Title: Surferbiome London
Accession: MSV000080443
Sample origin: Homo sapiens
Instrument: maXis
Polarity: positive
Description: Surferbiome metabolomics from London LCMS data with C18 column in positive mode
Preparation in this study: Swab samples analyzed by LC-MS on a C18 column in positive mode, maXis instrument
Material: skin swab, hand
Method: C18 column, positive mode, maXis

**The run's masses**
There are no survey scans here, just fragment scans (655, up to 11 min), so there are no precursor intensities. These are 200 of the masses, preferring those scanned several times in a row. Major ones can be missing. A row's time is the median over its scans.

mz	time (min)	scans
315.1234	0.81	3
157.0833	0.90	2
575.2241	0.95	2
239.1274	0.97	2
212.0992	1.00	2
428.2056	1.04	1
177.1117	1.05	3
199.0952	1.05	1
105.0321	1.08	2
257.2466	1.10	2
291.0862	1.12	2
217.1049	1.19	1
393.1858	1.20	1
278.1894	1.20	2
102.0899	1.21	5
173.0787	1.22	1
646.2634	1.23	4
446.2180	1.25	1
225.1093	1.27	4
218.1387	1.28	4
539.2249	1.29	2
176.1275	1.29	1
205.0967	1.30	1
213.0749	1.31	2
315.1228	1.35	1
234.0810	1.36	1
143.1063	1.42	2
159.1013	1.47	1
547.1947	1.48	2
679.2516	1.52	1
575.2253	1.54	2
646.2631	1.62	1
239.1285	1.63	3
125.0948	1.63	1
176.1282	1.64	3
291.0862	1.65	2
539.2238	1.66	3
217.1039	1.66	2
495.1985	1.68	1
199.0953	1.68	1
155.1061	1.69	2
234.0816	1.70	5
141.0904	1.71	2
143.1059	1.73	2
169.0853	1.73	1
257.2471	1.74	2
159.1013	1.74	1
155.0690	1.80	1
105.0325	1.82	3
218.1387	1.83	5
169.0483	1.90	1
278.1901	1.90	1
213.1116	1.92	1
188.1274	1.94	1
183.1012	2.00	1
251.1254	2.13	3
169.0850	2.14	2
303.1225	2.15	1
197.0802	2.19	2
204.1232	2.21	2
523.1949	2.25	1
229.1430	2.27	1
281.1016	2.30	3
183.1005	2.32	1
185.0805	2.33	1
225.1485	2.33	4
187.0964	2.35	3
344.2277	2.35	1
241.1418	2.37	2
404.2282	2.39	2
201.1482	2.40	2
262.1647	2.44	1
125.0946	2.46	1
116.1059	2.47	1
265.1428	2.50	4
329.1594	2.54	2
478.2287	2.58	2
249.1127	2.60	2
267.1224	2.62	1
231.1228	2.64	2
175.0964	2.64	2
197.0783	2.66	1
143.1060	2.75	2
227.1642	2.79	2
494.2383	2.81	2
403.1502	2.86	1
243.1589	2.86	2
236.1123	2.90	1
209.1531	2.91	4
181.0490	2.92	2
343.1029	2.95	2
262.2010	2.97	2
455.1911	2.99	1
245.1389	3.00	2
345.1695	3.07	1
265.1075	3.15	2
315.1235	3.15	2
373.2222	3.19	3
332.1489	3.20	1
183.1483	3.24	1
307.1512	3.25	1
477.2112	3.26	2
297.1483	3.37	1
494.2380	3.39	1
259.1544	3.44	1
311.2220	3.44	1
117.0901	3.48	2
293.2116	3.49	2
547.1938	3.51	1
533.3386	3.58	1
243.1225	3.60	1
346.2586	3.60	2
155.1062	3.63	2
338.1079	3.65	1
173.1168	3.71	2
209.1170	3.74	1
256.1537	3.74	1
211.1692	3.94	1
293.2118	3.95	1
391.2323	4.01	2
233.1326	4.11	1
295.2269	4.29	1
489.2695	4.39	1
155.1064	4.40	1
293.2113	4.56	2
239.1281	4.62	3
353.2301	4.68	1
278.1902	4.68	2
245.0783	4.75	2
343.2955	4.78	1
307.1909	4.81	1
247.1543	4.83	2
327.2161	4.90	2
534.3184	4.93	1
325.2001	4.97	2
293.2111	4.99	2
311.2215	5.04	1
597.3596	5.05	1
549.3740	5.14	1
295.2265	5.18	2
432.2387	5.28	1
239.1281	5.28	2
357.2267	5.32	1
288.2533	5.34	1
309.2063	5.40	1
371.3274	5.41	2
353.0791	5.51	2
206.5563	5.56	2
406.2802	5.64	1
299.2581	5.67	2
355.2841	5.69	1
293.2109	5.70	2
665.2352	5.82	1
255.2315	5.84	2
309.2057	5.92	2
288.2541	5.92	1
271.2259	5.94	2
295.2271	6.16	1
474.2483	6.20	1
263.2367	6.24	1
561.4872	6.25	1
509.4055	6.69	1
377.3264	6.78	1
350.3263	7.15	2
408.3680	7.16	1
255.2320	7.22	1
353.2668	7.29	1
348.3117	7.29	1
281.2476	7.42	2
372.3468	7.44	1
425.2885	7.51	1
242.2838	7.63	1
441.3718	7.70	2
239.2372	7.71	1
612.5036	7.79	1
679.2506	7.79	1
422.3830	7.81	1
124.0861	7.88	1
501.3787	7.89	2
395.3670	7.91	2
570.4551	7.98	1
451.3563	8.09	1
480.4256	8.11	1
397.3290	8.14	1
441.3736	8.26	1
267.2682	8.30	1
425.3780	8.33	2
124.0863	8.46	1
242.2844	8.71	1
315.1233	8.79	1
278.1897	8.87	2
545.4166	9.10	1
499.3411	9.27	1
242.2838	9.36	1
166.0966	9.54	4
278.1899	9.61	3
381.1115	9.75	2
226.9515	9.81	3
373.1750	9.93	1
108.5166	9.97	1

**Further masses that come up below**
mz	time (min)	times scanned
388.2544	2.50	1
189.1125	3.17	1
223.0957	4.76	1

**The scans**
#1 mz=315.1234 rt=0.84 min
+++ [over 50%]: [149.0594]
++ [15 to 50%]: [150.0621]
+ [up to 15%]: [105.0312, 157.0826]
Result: Likely Diethylene glycol dibenzoate, O=C(OCCOCCOC(=O)c1ccccc1)c1ccccc1 (C18H18O5, [M+H]+). A better scan would help confirm this.
Possible structures for C18H18O5 [M+H]+ (probability):
Diethylene glycol dibenzoate, O=C(OCCOCCOC(=O)c1ccccc1)c1ccccc1, p=83%
something else, p=17%
Peak assignments:
149.0594 = C9H9O2+ (C9H10O3 lost)

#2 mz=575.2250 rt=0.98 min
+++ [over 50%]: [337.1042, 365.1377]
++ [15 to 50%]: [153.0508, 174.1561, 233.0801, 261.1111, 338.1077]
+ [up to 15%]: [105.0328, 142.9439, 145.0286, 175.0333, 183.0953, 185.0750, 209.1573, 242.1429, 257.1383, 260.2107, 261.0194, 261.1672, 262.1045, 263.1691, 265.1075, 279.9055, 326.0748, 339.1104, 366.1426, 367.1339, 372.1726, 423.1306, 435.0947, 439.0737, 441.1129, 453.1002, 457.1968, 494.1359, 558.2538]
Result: Ion C31H36NaO9+, likely [M+Na]+ of C31H36O9; structure open. A better scan would help confirm this.
Peak assignments:
105.0328 = C7H5O+
145.0286 = C9H5O2+
153.0508 = C6H10NaO3+
233.0801 = C13H13O4+
257.1383 = C13H21O5+
261.0194 = C7H10NaO9+
261.1111 = C15H17O4+
261.1672 = C13H25O5+
265.1075 = C14H17O5+
326.0748 = C16H15NaO6+•
365.1377 = C22H21O5+
367.1339 = C16H24NaO8+
441.1129 = C21H22NaO9+ (C10H14 lost)

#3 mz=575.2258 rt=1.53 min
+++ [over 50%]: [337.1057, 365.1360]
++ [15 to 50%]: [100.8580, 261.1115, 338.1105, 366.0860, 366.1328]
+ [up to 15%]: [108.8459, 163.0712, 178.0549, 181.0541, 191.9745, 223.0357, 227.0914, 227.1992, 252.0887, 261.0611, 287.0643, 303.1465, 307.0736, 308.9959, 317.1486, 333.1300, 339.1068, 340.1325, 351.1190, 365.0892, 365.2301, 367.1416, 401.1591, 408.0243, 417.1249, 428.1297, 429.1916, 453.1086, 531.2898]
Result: Ion C31H36NaO9+, likely [M+Na]+ of C31H36O9; structure open. A better scan would help confirm this.
Peak assignments:
223.0357 = C12H8NaO3+
227.0914 = C11H15O5+
227.1992 = C14H27O2+
261.1115 = C15H17O4+
317.1486 = C20H22NaO2+
337.1057 = C20H17O5+
339.1068 = C16H19O8+
351.1190 = C19H20NaO5+
401.1591 = C22H25O7+ (C9H11NaO2 lost)
429.1916 = C24H29O7+ (C7H7NaO2 lost)

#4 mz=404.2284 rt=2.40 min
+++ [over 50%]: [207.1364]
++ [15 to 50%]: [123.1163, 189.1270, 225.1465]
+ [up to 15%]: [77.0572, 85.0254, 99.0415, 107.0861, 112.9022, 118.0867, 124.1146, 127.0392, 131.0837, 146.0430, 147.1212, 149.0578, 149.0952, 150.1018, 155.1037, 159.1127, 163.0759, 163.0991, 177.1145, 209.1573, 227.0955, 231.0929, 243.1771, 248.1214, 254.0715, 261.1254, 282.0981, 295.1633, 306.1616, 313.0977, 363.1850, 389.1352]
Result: Ion C19H34NO8+, likely [M+NH4]+ of C19H30O8; structure open.
Possible structures for C19H30O8 [M+NH4]+ (probability):
Sonchuionoside C, CC(=O)C=CC1=C(C)C(O)C(OC2OC(CO)C(O)C(O)C2O)CC1(C)C, p=5%
CC(=O)C=CC12OC1(C)CC(OC1OC(CO)C(O)C(O)C1O)CC2(C)C, p=4%
Macarangioside D, CC(C=CC1C(CO)=CC(=O)CC1(C)C)OC1OC(CO)C(O)C(O)C1O, p=3%
something else, p=88%
Peak assignments:
107.0861 = C8H11+
123.1163 = C9H15+
127.0392 = C6H7O3+
149.0952 = C10H13O+
189.1270 = C13H17O+
207.1364 = C13H19O2+ (C6H15NO6 lost)
225.1465 = C13H21O3+ (C6H13NO5 lost)

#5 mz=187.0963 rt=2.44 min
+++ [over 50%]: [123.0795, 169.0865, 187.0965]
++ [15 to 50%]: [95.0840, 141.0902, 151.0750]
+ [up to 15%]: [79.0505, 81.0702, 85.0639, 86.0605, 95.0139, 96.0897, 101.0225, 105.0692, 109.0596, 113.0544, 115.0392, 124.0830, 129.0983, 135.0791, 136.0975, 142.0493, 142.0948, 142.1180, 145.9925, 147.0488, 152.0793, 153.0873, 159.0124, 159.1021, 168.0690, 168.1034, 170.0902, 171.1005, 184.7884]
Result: Ion C9H15O4+, likely [M+H]+ of C9H14O4; structure open.
Possible structures for C9H14O4 [M+H]+ (probability):
3-(7-oxooxepan-2-yl)propanoic acid, O=C(O)CCC1CCCCC(=O)O1, p=6%
something else, p=94%
Peak assignments:
81.0702 = C6H9+ (C3H6O4 lost)
85.0639 = C5H9O+ (C4H6O3 lost)
101.0225 = C4H5O3+ (C5H10O lost)
105.0692 = C8H9+
115.0392 = C5H7O3+ (C4H8O lost)
123.0795 = C8H11O+ (CH2O2 + H2O lost)
141.0902 = C8H13O2+ (CH2O2 lost)
151.0750 = C9H11O2+ (2 H2O lost)
187.0965 = C9H15O4+ precursor

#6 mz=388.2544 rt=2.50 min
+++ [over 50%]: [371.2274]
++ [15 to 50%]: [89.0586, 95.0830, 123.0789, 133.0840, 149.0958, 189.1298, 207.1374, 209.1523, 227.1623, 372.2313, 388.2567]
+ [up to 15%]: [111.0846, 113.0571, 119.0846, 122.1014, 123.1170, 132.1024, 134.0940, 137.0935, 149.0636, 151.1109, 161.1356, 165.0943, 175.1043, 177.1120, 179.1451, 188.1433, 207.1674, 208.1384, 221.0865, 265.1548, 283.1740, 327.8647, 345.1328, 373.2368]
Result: Likely Octaethylene glycol, OCCOCCOCCOCCOCCOCCOCCOCCO (C16H34O9, [M+NH4]+). Class: Organooxygen compounds.
Possible structures for C16H34O9 [M+NH4]+ (probability):
Octaethylene glycol, OCCOCCOCCOCCOCCOCCOCCOCCO, p=78%
something else, p=22%
Peak assignments:
89.0586 = C4H9O2+
119.0846 = C9H11+
123.0789 = C8H11O+
123.1170 = C9H15+
149.0958 = C10H13O+
151.1109 = C10H15O+
177.1120 = C8H17O4+
188.1433 = C13H18N+
207.1374 = C13H19O2+
209.1523 = C13H21O2+
227.1623 = C13H23O3+
283.1740 = C12H27O7+ (C4H11NO2 lost)
371.2274 = C16H35O9+ (NH3 lost)
388.2567 = C16H38NO9+ precursor

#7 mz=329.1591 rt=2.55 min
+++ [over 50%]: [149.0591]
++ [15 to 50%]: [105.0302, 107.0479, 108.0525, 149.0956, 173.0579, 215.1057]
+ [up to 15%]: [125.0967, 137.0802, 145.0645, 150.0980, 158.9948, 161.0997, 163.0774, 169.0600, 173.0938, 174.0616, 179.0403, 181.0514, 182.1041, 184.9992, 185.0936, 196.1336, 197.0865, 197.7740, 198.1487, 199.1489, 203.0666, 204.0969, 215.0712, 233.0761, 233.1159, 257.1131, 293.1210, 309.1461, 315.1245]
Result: Ion C16H25O7+, likely [M+H]+ of C16H24O7; structure open.
Possible structures for C16H24O7 [M+H]+ (probability):
CC(O)CCc1ccc(OC2OC(CO)C(O)C(O)C2O)cc1, p=15%
something else, p=85%
Peak assignments:
107.0479 = C7H7O+
137.0802 = C5H13O4+ (C11H12O3 lost)
145.0645 = C10H9O+
149.0591 = C9H9O2+ (C7H16O5 lost)
149.0956 = C10H13O+ (C6H12O6 lost)
173.0579 = C11H9O2+
215.1057 = C14H15O2+
233.1159 = C14H17O3+

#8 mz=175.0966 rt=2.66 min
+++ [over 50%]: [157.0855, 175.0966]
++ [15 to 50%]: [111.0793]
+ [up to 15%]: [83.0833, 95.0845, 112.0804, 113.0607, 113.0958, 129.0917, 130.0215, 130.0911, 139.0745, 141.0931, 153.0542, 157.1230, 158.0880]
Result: Ion C8H15O4+, likely [M+H]+ of C8H14O4; structure open. A better scan would help confirm this.
Possible structures for C8H14O4 [M+H]+ (probability):
Suberic acid, O=C(O)CCCCCCC(=O)O, p=14%
something else, p=86%
Peak assignments:
95.0845 = C7H11+ (CH4O4 lost)
111.0793 = C7H11O+ (CH2O2 + H2O lost)
113.0958 = C7H13O+ (CH2O3 lost)
139.0745 = C8H11O2+ (2 H2O lost)
157.0855 = C8H13O3+ (H2O lost)
175.0966 = C8H15O4+ precursor

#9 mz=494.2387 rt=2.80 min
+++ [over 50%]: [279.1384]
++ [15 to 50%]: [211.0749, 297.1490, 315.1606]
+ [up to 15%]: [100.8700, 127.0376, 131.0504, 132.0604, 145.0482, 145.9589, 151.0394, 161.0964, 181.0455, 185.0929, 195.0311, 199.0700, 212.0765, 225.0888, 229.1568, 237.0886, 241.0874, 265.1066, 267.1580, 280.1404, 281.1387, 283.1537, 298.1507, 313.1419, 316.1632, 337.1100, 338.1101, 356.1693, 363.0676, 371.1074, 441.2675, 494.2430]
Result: Ion C25H36NO9+, likely [M+NH4]+ of C25H32O9; structure open.

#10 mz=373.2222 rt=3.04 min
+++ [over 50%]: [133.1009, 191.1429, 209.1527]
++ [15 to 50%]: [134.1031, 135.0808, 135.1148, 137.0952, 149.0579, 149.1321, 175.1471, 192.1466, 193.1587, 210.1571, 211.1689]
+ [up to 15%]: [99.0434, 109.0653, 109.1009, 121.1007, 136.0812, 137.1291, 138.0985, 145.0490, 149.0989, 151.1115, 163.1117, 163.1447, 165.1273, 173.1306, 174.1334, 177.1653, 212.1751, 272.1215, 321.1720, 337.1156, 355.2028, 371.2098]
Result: Ion C19H33O7+, likely [M+H]+ of C19H32O7; structure open.
Peak assignments:
99.0434 = C5H7O2+
109.0653 = C7H9O+
109.1009 = C8H13+
121.1007 = C9H13+
133.1009 = C10H13+
135.0808 = C9H11O+
137.0952 = C9H13O+
145.0490 = C6H9O4+
149.1321 = C11H17+
151.1115 = C10H15O+
163.1117 = C11H15O+
165.1273 = C11H17O+
175.1471 = C13H19+ (C6H14O7 lost)
191.1429 = C13H19O+ (C6H14O6 lost)
193.1587 = C13H21O+ (C6H12O6 lost)
209.1527 = C13H21O2+ (C6H12O5 lost)
211.1689 = C13H23O2+ (C6H10O5 lost)

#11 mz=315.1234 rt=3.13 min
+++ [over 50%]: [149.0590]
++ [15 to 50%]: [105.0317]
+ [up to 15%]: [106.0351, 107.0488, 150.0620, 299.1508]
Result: Likely Diethylene glycol dibenzoate, O=C(OCCOCCOC(=O)c1ccccc1)c1ccccc1 (C18H18O5, [M+H]+). Class: Benzene and substituted derivatives. A better scan would help confirm this.
Possible structures for C18H18O5 [M+H]+ (probability):
Diethylene glycol dibenzoate, O=C(OCCOCCOC(=O)c1ccccc1)c1ccccc1, p=84%
something else, p=16%
Peak assignments:
107.0488 = C7H7O+
149.0590 = C9H9O2+ (C9H10O3 lost)

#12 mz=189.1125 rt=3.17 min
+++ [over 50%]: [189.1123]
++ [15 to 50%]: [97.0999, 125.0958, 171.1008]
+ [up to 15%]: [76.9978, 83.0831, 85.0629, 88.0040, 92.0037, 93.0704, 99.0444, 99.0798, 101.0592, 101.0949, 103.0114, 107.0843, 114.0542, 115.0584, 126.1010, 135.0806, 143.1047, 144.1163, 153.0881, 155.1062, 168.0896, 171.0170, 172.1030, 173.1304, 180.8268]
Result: [M+H]+ of C9H16O4. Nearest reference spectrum Azelaic acid, O=C(O)CCCCCCCC(=O)O; the fit is partial, so an isomer is as likely. Lipid shorthand: FA 9:1;O2. Compound class: Lipids and lipid-like molecules > Fatty Acyls.
Peak assignments:
97.0999 = C7H13+ (C2H4O4 lost)
107.0843 = C8H11+
125.0958 = C8H13O+ (CH2O2 + H2O lost)
135.0806 = C9H11O+ (3 H2O lost)
171.1008 = C9H15O3+ (H2O lost)
189.1123 = C9H17O4+ precursor

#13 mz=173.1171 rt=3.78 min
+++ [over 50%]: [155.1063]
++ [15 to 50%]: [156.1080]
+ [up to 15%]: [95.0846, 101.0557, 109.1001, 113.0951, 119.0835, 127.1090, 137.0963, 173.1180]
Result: Ion C9H17O3+, likely [M+H]+ of C9H16O3; structure open.
Possible structures for C9H16O3 [M+H]+ (probability):
4-oxononanoic acid, CCCCCC(=O)CCC(=O)O, p=20%
6-(2-hydroxybutyl)oxan-2-one, CCC(O)CC1CCCC(=O)O1, p=6%
something else, p=74%
Peak assignments:
95.0846 = C7H11+ (C2H6O3 lost)
109.1001 = C8H13+ (CH2O2 + H2O lost)
137.0963 = C9H13O+ (2 H2O lost)
155.1063 = C9H15O2+ (H2O lost)
173.1180 = C9H17O3+ precursor

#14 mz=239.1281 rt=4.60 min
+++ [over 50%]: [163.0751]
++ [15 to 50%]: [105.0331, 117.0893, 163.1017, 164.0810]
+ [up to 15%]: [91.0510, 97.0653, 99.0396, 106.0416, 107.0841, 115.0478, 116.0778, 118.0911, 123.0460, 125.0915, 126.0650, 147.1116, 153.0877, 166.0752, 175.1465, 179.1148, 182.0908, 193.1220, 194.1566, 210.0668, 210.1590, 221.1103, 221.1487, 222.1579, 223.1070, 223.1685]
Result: Ion C13H19O4+, likely [M+H]+ of C13H18O4; structure open. Class: Benzene and substituted derivatives.
Possible structures for C13H18O4 [M+H]+ (probability):
1-(2-hydroxypropoxy)propan-2-yl benzoate, CC(O)COCC(C)OC(=O)c1ccccc1, p=37%
1-(1-hydroxypropan-2-yloxy)propan-2-yl benzoate, CC(CO)OCC(C)OC(=O)c1ccccc1, p=8%
something else, p=55%
Peak assignments:
97.0653 = C6H9O+ (C7H10O3 lost)
105.0331 = C7H5O+ (C6H14O3 lost)
106.0416 = C7H6O+•
163.0751 = C10H11O2+ (C3H8O2 lost)
193.1220 = C12H17O2+ (CH2O2 lost)

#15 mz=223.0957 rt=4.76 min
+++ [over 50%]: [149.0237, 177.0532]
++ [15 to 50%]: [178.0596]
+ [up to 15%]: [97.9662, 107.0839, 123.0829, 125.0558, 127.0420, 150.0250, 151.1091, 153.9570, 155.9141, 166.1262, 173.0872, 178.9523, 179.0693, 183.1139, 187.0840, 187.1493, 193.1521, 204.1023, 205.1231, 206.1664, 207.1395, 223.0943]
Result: Likely Diethyl phthalate, CCOC(=O)c1ccccc1C(=O)OCC (C12H14O4, [M+H]+). A better scan would help confirm this.
Possible structures for C12H14O4 [M+H]+ (probability):
Diethyl phthalate, CCOC(=O)c1ccccc1C(=O)OCC, p=78%
something else, p=22%
Peak assignments:
149.0237 = C8H5O3+ (C4H10O lost)
177.0532 = C10H9O3+ (C2H6O lost)
179.0693 = C10H11O3+ (C2H4O lost)
223.0943 = C12H15O4+ precursor

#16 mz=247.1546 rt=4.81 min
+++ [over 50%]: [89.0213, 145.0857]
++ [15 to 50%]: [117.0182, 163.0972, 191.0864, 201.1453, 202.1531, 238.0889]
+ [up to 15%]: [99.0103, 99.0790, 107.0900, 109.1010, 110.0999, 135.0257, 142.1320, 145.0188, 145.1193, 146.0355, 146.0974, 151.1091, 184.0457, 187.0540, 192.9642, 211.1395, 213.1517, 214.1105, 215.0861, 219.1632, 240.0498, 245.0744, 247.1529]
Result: Ion C12H23O5+, likely [M+H]+ of C12H22O5; structure open. Some main peaks are unassigned, so the spectrum may be mixed.

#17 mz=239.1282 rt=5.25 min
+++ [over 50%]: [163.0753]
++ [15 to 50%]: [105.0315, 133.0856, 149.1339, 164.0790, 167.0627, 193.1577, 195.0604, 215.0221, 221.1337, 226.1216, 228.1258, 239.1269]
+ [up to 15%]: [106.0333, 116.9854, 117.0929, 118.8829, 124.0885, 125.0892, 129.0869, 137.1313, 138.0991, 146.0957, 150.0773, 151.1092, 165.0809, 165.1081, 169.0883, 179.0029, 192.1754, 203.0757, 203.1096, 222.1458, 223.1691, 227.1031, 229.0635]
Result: Ion C13H19O4+, likely [M+H]+ of C13H18O4; structure open. Some main peaks are unassigned, so the spectrum may be mixed.

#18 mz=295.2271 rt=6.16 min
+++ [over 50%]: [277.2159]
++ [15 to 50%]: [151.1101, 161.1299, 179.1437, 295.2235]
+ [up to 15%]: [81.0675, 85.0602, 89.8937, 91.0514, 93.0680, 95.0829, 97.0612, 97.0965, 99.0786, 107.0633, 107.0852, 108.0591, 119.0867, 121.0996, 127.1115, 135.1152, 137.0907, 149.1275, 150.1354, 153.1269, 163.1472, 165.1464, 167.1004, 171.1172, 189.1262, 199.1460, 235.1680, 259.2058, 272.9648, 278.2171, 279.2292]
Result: Tentatively the lipid FA 18:3;O (C18H30O3, [M+H]+).

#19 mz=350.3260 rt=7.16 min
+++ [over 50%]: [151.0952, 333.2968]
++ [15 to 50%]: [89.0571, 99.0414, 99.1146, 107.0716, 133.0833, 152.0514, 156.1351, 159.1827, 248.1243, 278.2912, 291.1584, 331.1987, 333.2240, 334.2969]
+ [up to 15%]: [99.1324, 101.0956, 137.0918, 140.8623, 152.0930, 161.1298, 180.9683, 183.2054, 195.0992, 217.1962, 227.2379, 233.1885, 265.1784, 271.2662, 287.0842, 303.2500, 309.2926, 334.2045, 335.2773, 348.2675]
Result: Ion C19H44NO4+, likely [M+NH4]+ of C19H40O4; structure open. Some main peaks are unassigned, so the spectrum may be mixed.

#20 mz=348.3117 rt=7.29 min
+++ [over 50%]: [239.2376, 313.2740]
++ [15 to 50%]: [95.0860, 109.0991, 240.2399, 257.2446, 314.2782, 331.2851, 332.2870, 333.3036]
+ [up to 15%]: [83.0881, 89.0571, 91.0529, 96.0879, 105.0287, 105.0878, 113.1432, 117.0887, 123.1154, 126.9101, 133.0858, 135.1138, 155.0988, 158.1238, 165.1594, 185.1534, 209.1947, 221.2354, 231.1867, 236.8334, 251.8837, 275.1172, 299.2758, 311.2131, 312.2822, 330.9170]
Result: Tentatively the lipid MG 16:0 (C19H38O4, [M+NH4]+).

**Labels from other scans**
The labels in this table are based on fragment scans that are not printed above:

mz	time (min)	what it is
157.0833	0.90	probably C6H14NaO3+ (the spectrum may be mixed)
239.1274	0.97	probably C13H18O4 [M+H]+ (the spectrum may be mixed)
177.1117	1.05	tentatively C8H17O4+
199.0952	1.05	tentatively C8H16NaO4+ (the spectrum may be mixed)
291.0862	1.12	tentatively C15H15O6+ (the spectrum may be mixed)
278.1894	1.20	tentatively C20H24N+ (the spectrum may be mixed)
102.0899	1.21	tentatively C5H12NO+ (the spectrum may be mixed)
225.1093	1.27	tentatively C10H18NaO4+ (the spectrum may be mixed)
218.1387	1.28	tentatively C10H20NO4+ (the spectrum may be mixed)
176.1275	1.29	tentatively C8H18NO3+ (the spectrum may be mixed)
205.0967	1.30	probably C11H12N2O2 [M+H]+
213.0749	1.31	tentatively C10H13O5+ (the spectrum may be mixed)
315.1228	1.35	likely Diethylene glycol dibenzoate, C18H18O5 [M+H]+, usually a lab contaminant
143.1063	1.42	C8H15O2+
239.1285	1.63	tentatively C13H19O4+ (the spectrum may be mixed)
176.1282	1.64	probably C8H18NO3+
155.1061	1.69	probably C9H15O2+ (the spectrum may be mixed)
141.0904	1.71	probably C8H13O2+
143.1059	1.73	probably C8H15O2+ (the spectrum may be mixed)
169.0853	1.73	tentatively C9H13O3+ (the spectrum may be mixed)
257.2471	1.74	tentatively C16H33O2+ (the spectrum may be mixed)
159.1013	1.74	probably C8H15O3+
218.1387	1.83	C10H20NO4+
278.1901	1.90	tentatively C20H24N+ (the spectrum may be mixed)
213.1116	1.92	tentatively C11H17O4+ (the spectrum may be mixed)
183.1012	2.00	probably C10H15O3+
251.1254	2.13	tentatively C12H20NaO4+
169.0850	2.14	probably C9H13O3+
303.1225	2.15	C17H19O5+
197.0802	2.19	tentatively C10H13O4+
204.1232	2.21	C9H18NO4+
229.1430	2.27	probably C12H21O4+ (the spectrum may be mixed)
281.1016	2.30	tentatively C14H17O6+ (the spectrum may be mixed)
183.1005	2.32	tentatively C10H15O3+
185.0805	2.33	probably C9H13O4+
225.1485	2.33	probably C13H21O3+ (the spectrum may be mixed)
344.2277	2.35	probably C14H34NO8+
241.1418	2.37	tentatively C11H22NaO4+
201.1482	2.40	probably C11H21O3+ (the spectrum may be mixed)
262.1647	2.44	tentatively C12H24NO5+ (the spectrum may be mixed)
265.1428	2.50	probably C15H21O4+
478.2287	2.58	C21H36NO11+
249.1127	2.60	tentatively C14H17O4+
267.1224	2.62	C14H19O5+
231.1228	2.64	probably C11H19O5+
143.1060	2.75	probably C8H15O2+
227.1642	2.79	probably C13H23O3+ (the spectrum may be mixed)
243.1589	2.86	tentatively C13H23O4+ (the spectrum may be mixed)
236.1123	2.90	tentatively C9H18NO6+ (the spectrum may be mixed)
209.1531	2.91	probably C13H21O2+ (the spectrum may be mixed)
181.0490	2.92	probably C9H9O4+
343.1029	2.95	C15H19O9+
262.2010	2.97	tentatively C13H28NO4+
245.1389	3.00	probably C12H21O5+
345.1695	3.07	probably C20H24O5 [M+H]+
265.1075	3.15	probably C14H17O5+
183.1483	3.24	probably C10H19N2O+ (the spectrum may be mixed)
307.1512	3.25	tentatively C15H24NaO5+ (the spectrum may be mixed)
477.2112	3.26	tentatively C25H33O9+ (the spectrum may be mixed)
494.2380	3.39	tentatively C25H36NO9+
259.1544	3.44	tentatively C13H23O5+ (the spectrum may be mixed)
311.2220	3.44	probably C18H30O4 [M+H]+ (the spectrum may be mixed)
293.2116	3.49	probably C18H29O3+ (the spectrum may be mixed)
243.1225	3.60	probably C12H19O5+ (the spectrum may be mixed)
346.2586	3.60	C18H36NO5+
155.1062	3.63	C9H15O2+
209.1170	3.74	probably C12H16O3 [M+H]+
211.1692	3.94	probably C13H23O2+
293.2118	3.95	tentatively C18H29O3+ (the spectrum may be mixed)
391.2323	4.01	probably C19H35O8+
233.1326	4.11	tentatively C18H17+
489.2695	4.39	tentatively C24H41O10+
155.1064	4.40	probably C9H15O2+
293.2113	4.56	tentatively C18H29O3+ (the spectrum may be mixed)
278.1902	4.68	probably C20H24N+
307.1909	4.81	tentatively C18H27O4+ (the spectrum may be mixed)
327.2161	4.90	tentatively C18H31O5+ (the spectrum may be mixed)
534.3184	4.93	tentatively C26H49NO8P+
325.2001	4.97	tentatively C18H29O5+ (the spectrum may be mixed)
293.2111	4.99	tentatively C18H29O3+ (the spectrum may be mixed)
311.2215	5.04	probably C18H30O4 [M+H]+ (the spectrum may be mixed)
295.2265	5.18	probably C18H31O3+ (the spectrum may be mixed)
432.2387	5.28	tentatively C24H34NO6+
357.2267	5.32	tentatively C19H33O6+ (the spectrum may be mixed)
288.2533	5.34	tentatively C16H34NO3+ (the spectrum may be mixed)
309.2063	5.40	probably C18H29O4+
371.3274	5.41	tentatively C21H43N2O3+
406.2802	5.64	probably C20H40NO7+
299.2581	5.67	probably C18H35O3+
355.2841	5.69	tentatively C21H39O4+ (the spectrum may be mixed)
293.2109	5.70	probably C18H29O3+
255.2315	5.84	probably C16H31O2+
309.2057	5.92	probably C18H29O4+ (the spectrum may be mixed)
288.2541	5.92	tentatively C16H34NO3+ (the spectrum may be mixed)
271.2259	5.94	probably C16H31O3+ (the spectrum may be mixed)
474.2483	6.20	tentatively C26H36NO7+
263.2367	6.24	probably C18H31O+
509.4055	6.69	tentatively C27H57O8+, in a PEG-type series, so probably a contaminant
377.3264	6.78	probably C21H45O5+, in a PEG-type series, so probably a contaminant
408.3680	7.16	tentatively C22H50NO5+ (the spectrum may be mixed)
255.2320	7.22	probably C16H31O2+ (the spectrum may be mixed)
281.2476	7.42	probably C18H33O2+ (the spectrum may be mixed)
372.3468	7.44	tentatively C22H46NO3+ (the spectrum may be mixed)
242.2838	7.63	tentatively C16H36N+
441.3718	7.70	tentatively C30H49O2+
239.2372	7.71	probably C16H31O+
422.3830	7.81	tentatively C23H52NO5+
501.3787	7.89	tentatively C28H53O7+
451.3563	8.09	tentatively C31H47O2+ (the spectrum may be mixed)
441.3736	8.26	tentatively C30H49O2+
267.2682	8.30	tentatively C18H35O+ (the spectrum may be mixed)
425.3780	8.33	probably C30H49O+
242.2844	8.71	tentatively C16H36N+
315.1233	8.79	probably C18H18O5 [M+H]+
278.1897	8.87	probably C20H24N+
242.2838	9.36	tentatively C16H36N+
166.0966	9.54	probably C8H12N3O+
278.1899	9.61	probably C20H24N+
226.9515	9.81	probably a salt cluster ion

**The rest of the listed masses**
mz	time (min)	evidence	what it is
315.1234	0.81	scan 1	likely Diethylene glycol dibenzoate, C18H18O5 [M+H]+, usually a lab contaminant
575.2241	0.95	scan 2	probably C31H36O9 [M+Na]+
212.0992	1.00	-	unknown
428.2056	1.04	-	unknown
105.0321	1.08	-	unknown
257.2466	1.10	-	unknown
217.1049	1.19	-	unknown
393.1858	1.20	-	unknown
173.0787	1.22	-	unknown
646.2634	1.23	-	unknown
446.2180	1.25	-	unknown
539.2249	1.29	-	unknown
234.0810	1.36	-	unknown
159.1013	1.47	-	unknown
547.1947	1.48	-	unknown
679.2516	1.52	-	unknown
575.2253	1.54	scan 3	probably C31H36O9 [M+Na]+
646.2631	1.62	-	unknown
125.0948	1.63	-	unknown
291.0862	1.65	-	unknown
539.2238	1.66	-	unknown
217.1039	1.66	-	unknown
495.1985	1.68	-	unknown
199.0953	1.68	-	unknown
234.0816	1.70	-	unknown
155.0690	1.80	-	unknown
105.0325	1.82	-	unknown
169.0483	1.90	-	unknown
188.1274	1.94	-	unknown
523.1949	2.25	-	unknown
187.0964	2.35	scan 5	probably C9H14O4 [M+H]+
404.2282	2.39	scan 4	probably C19H30O8 [M+NH4]+
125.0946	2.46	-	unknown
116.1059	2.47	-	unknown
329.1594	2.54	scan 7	probably C16H24O7 [M+H]+
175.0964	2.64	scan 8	probably C8H14O4 [M+H]+
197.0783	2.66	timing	probably [M+Na]+ of the molecule that gives 175.0964 (C8H14O4)
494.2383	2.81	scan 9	probably C25H32O9 [M+NH4]+
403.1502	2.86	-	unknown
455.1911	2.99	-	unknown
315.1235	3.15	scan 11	likely Diethylene glycol dibenzoate, C18H18O5 [M+H]+, usually a lab contaminant
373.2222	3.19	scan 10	probably C19H32O7 [M+H]+
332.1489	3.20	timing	probably [M+NH4]+ of the molecule that gives 315.1235 (likely Diethylene glycol dibenzoate), usually a lab contaminant
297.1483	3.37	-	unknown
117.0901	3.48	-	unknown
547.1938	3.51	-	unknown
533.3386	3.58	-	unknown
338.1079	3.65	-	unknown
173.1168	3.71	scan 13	probably C9H16O3 [M+H]+
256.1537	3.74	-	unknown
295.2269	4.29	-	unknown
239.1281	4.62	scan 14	probably C13H18O4 [M+H]+
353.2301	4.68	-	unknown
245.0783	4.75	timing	probably [M+Na]+ of the molecule that gives 223.0957 (likely Diethyl phthalate), usually a lab contaminant
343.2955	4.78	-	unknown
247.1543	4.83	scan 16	probably C12H22O5 [M+H]+ (the spectrum may be mixed)
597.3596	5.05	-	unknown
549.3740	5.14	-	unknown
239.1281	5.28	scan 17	probably C13H18O4 [M+H]+ (the spectrum may be mixed)
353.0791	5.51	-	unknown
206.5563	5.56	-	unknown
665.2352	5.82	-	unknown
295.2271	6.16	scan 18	tentatively FA 18:3;O, C18H30O3 [M+H]+
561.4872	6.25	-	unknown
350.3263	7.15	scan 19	probably C19H40O4 [M+NH4]+ (the spectrum may be mixed)
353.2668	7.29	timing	probably [M+Na]+ of the molecule that gives 348.3117 (tentatively MG 16:0)
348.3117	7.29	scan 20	tentatively MG 16:0, C19H38O4 [M+NH4]+
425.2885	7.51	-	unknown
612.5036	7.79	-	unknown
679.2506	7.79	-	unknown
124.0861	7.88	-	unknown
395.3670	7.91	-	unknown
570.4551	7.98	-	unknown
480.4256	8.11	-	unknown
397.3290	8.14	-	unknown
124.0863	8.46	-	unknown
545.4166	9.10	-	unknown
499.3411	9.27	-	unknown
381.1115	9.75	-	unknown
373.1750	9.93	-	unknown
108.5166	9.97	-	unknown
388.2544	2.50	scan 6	likely Octaethylene glycol, C16H34O9 [M+NH4]+, usually a lab contaminant
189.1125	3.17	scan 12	tentatively Azelaic acid or an isomer, C9H16O4 [M+H]+
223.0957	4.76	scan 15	likely Diethyl phthalate, C12H14O4 [M+H]+, usually a lab contaminant

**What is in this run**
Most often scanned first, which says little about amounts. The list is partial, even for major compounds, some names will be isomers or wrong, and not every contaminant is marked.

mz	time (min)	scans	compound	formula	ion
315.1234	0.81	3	likely Diethylene glycol dibenzoate, usually a lab contaminant	C18H18O5	[M+H]+
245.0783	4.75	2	likely Diethyl phthalate, usually a lab contaminant	C12H14O4	probably [M+Na]+
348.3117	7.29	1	tentatively MG 16:0	C19H38O4	[M+NH4]+
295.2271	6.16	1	tentatively FA 18:3;O	C18H30O3	[M+H]+
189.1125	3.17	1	tentatively Azelaic acid or an isomer	C9H16O4	[M+H]+
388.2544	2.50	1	likely Octaethylene glycol, usually a lab contaminant	C16H34O9	[M+NH4]+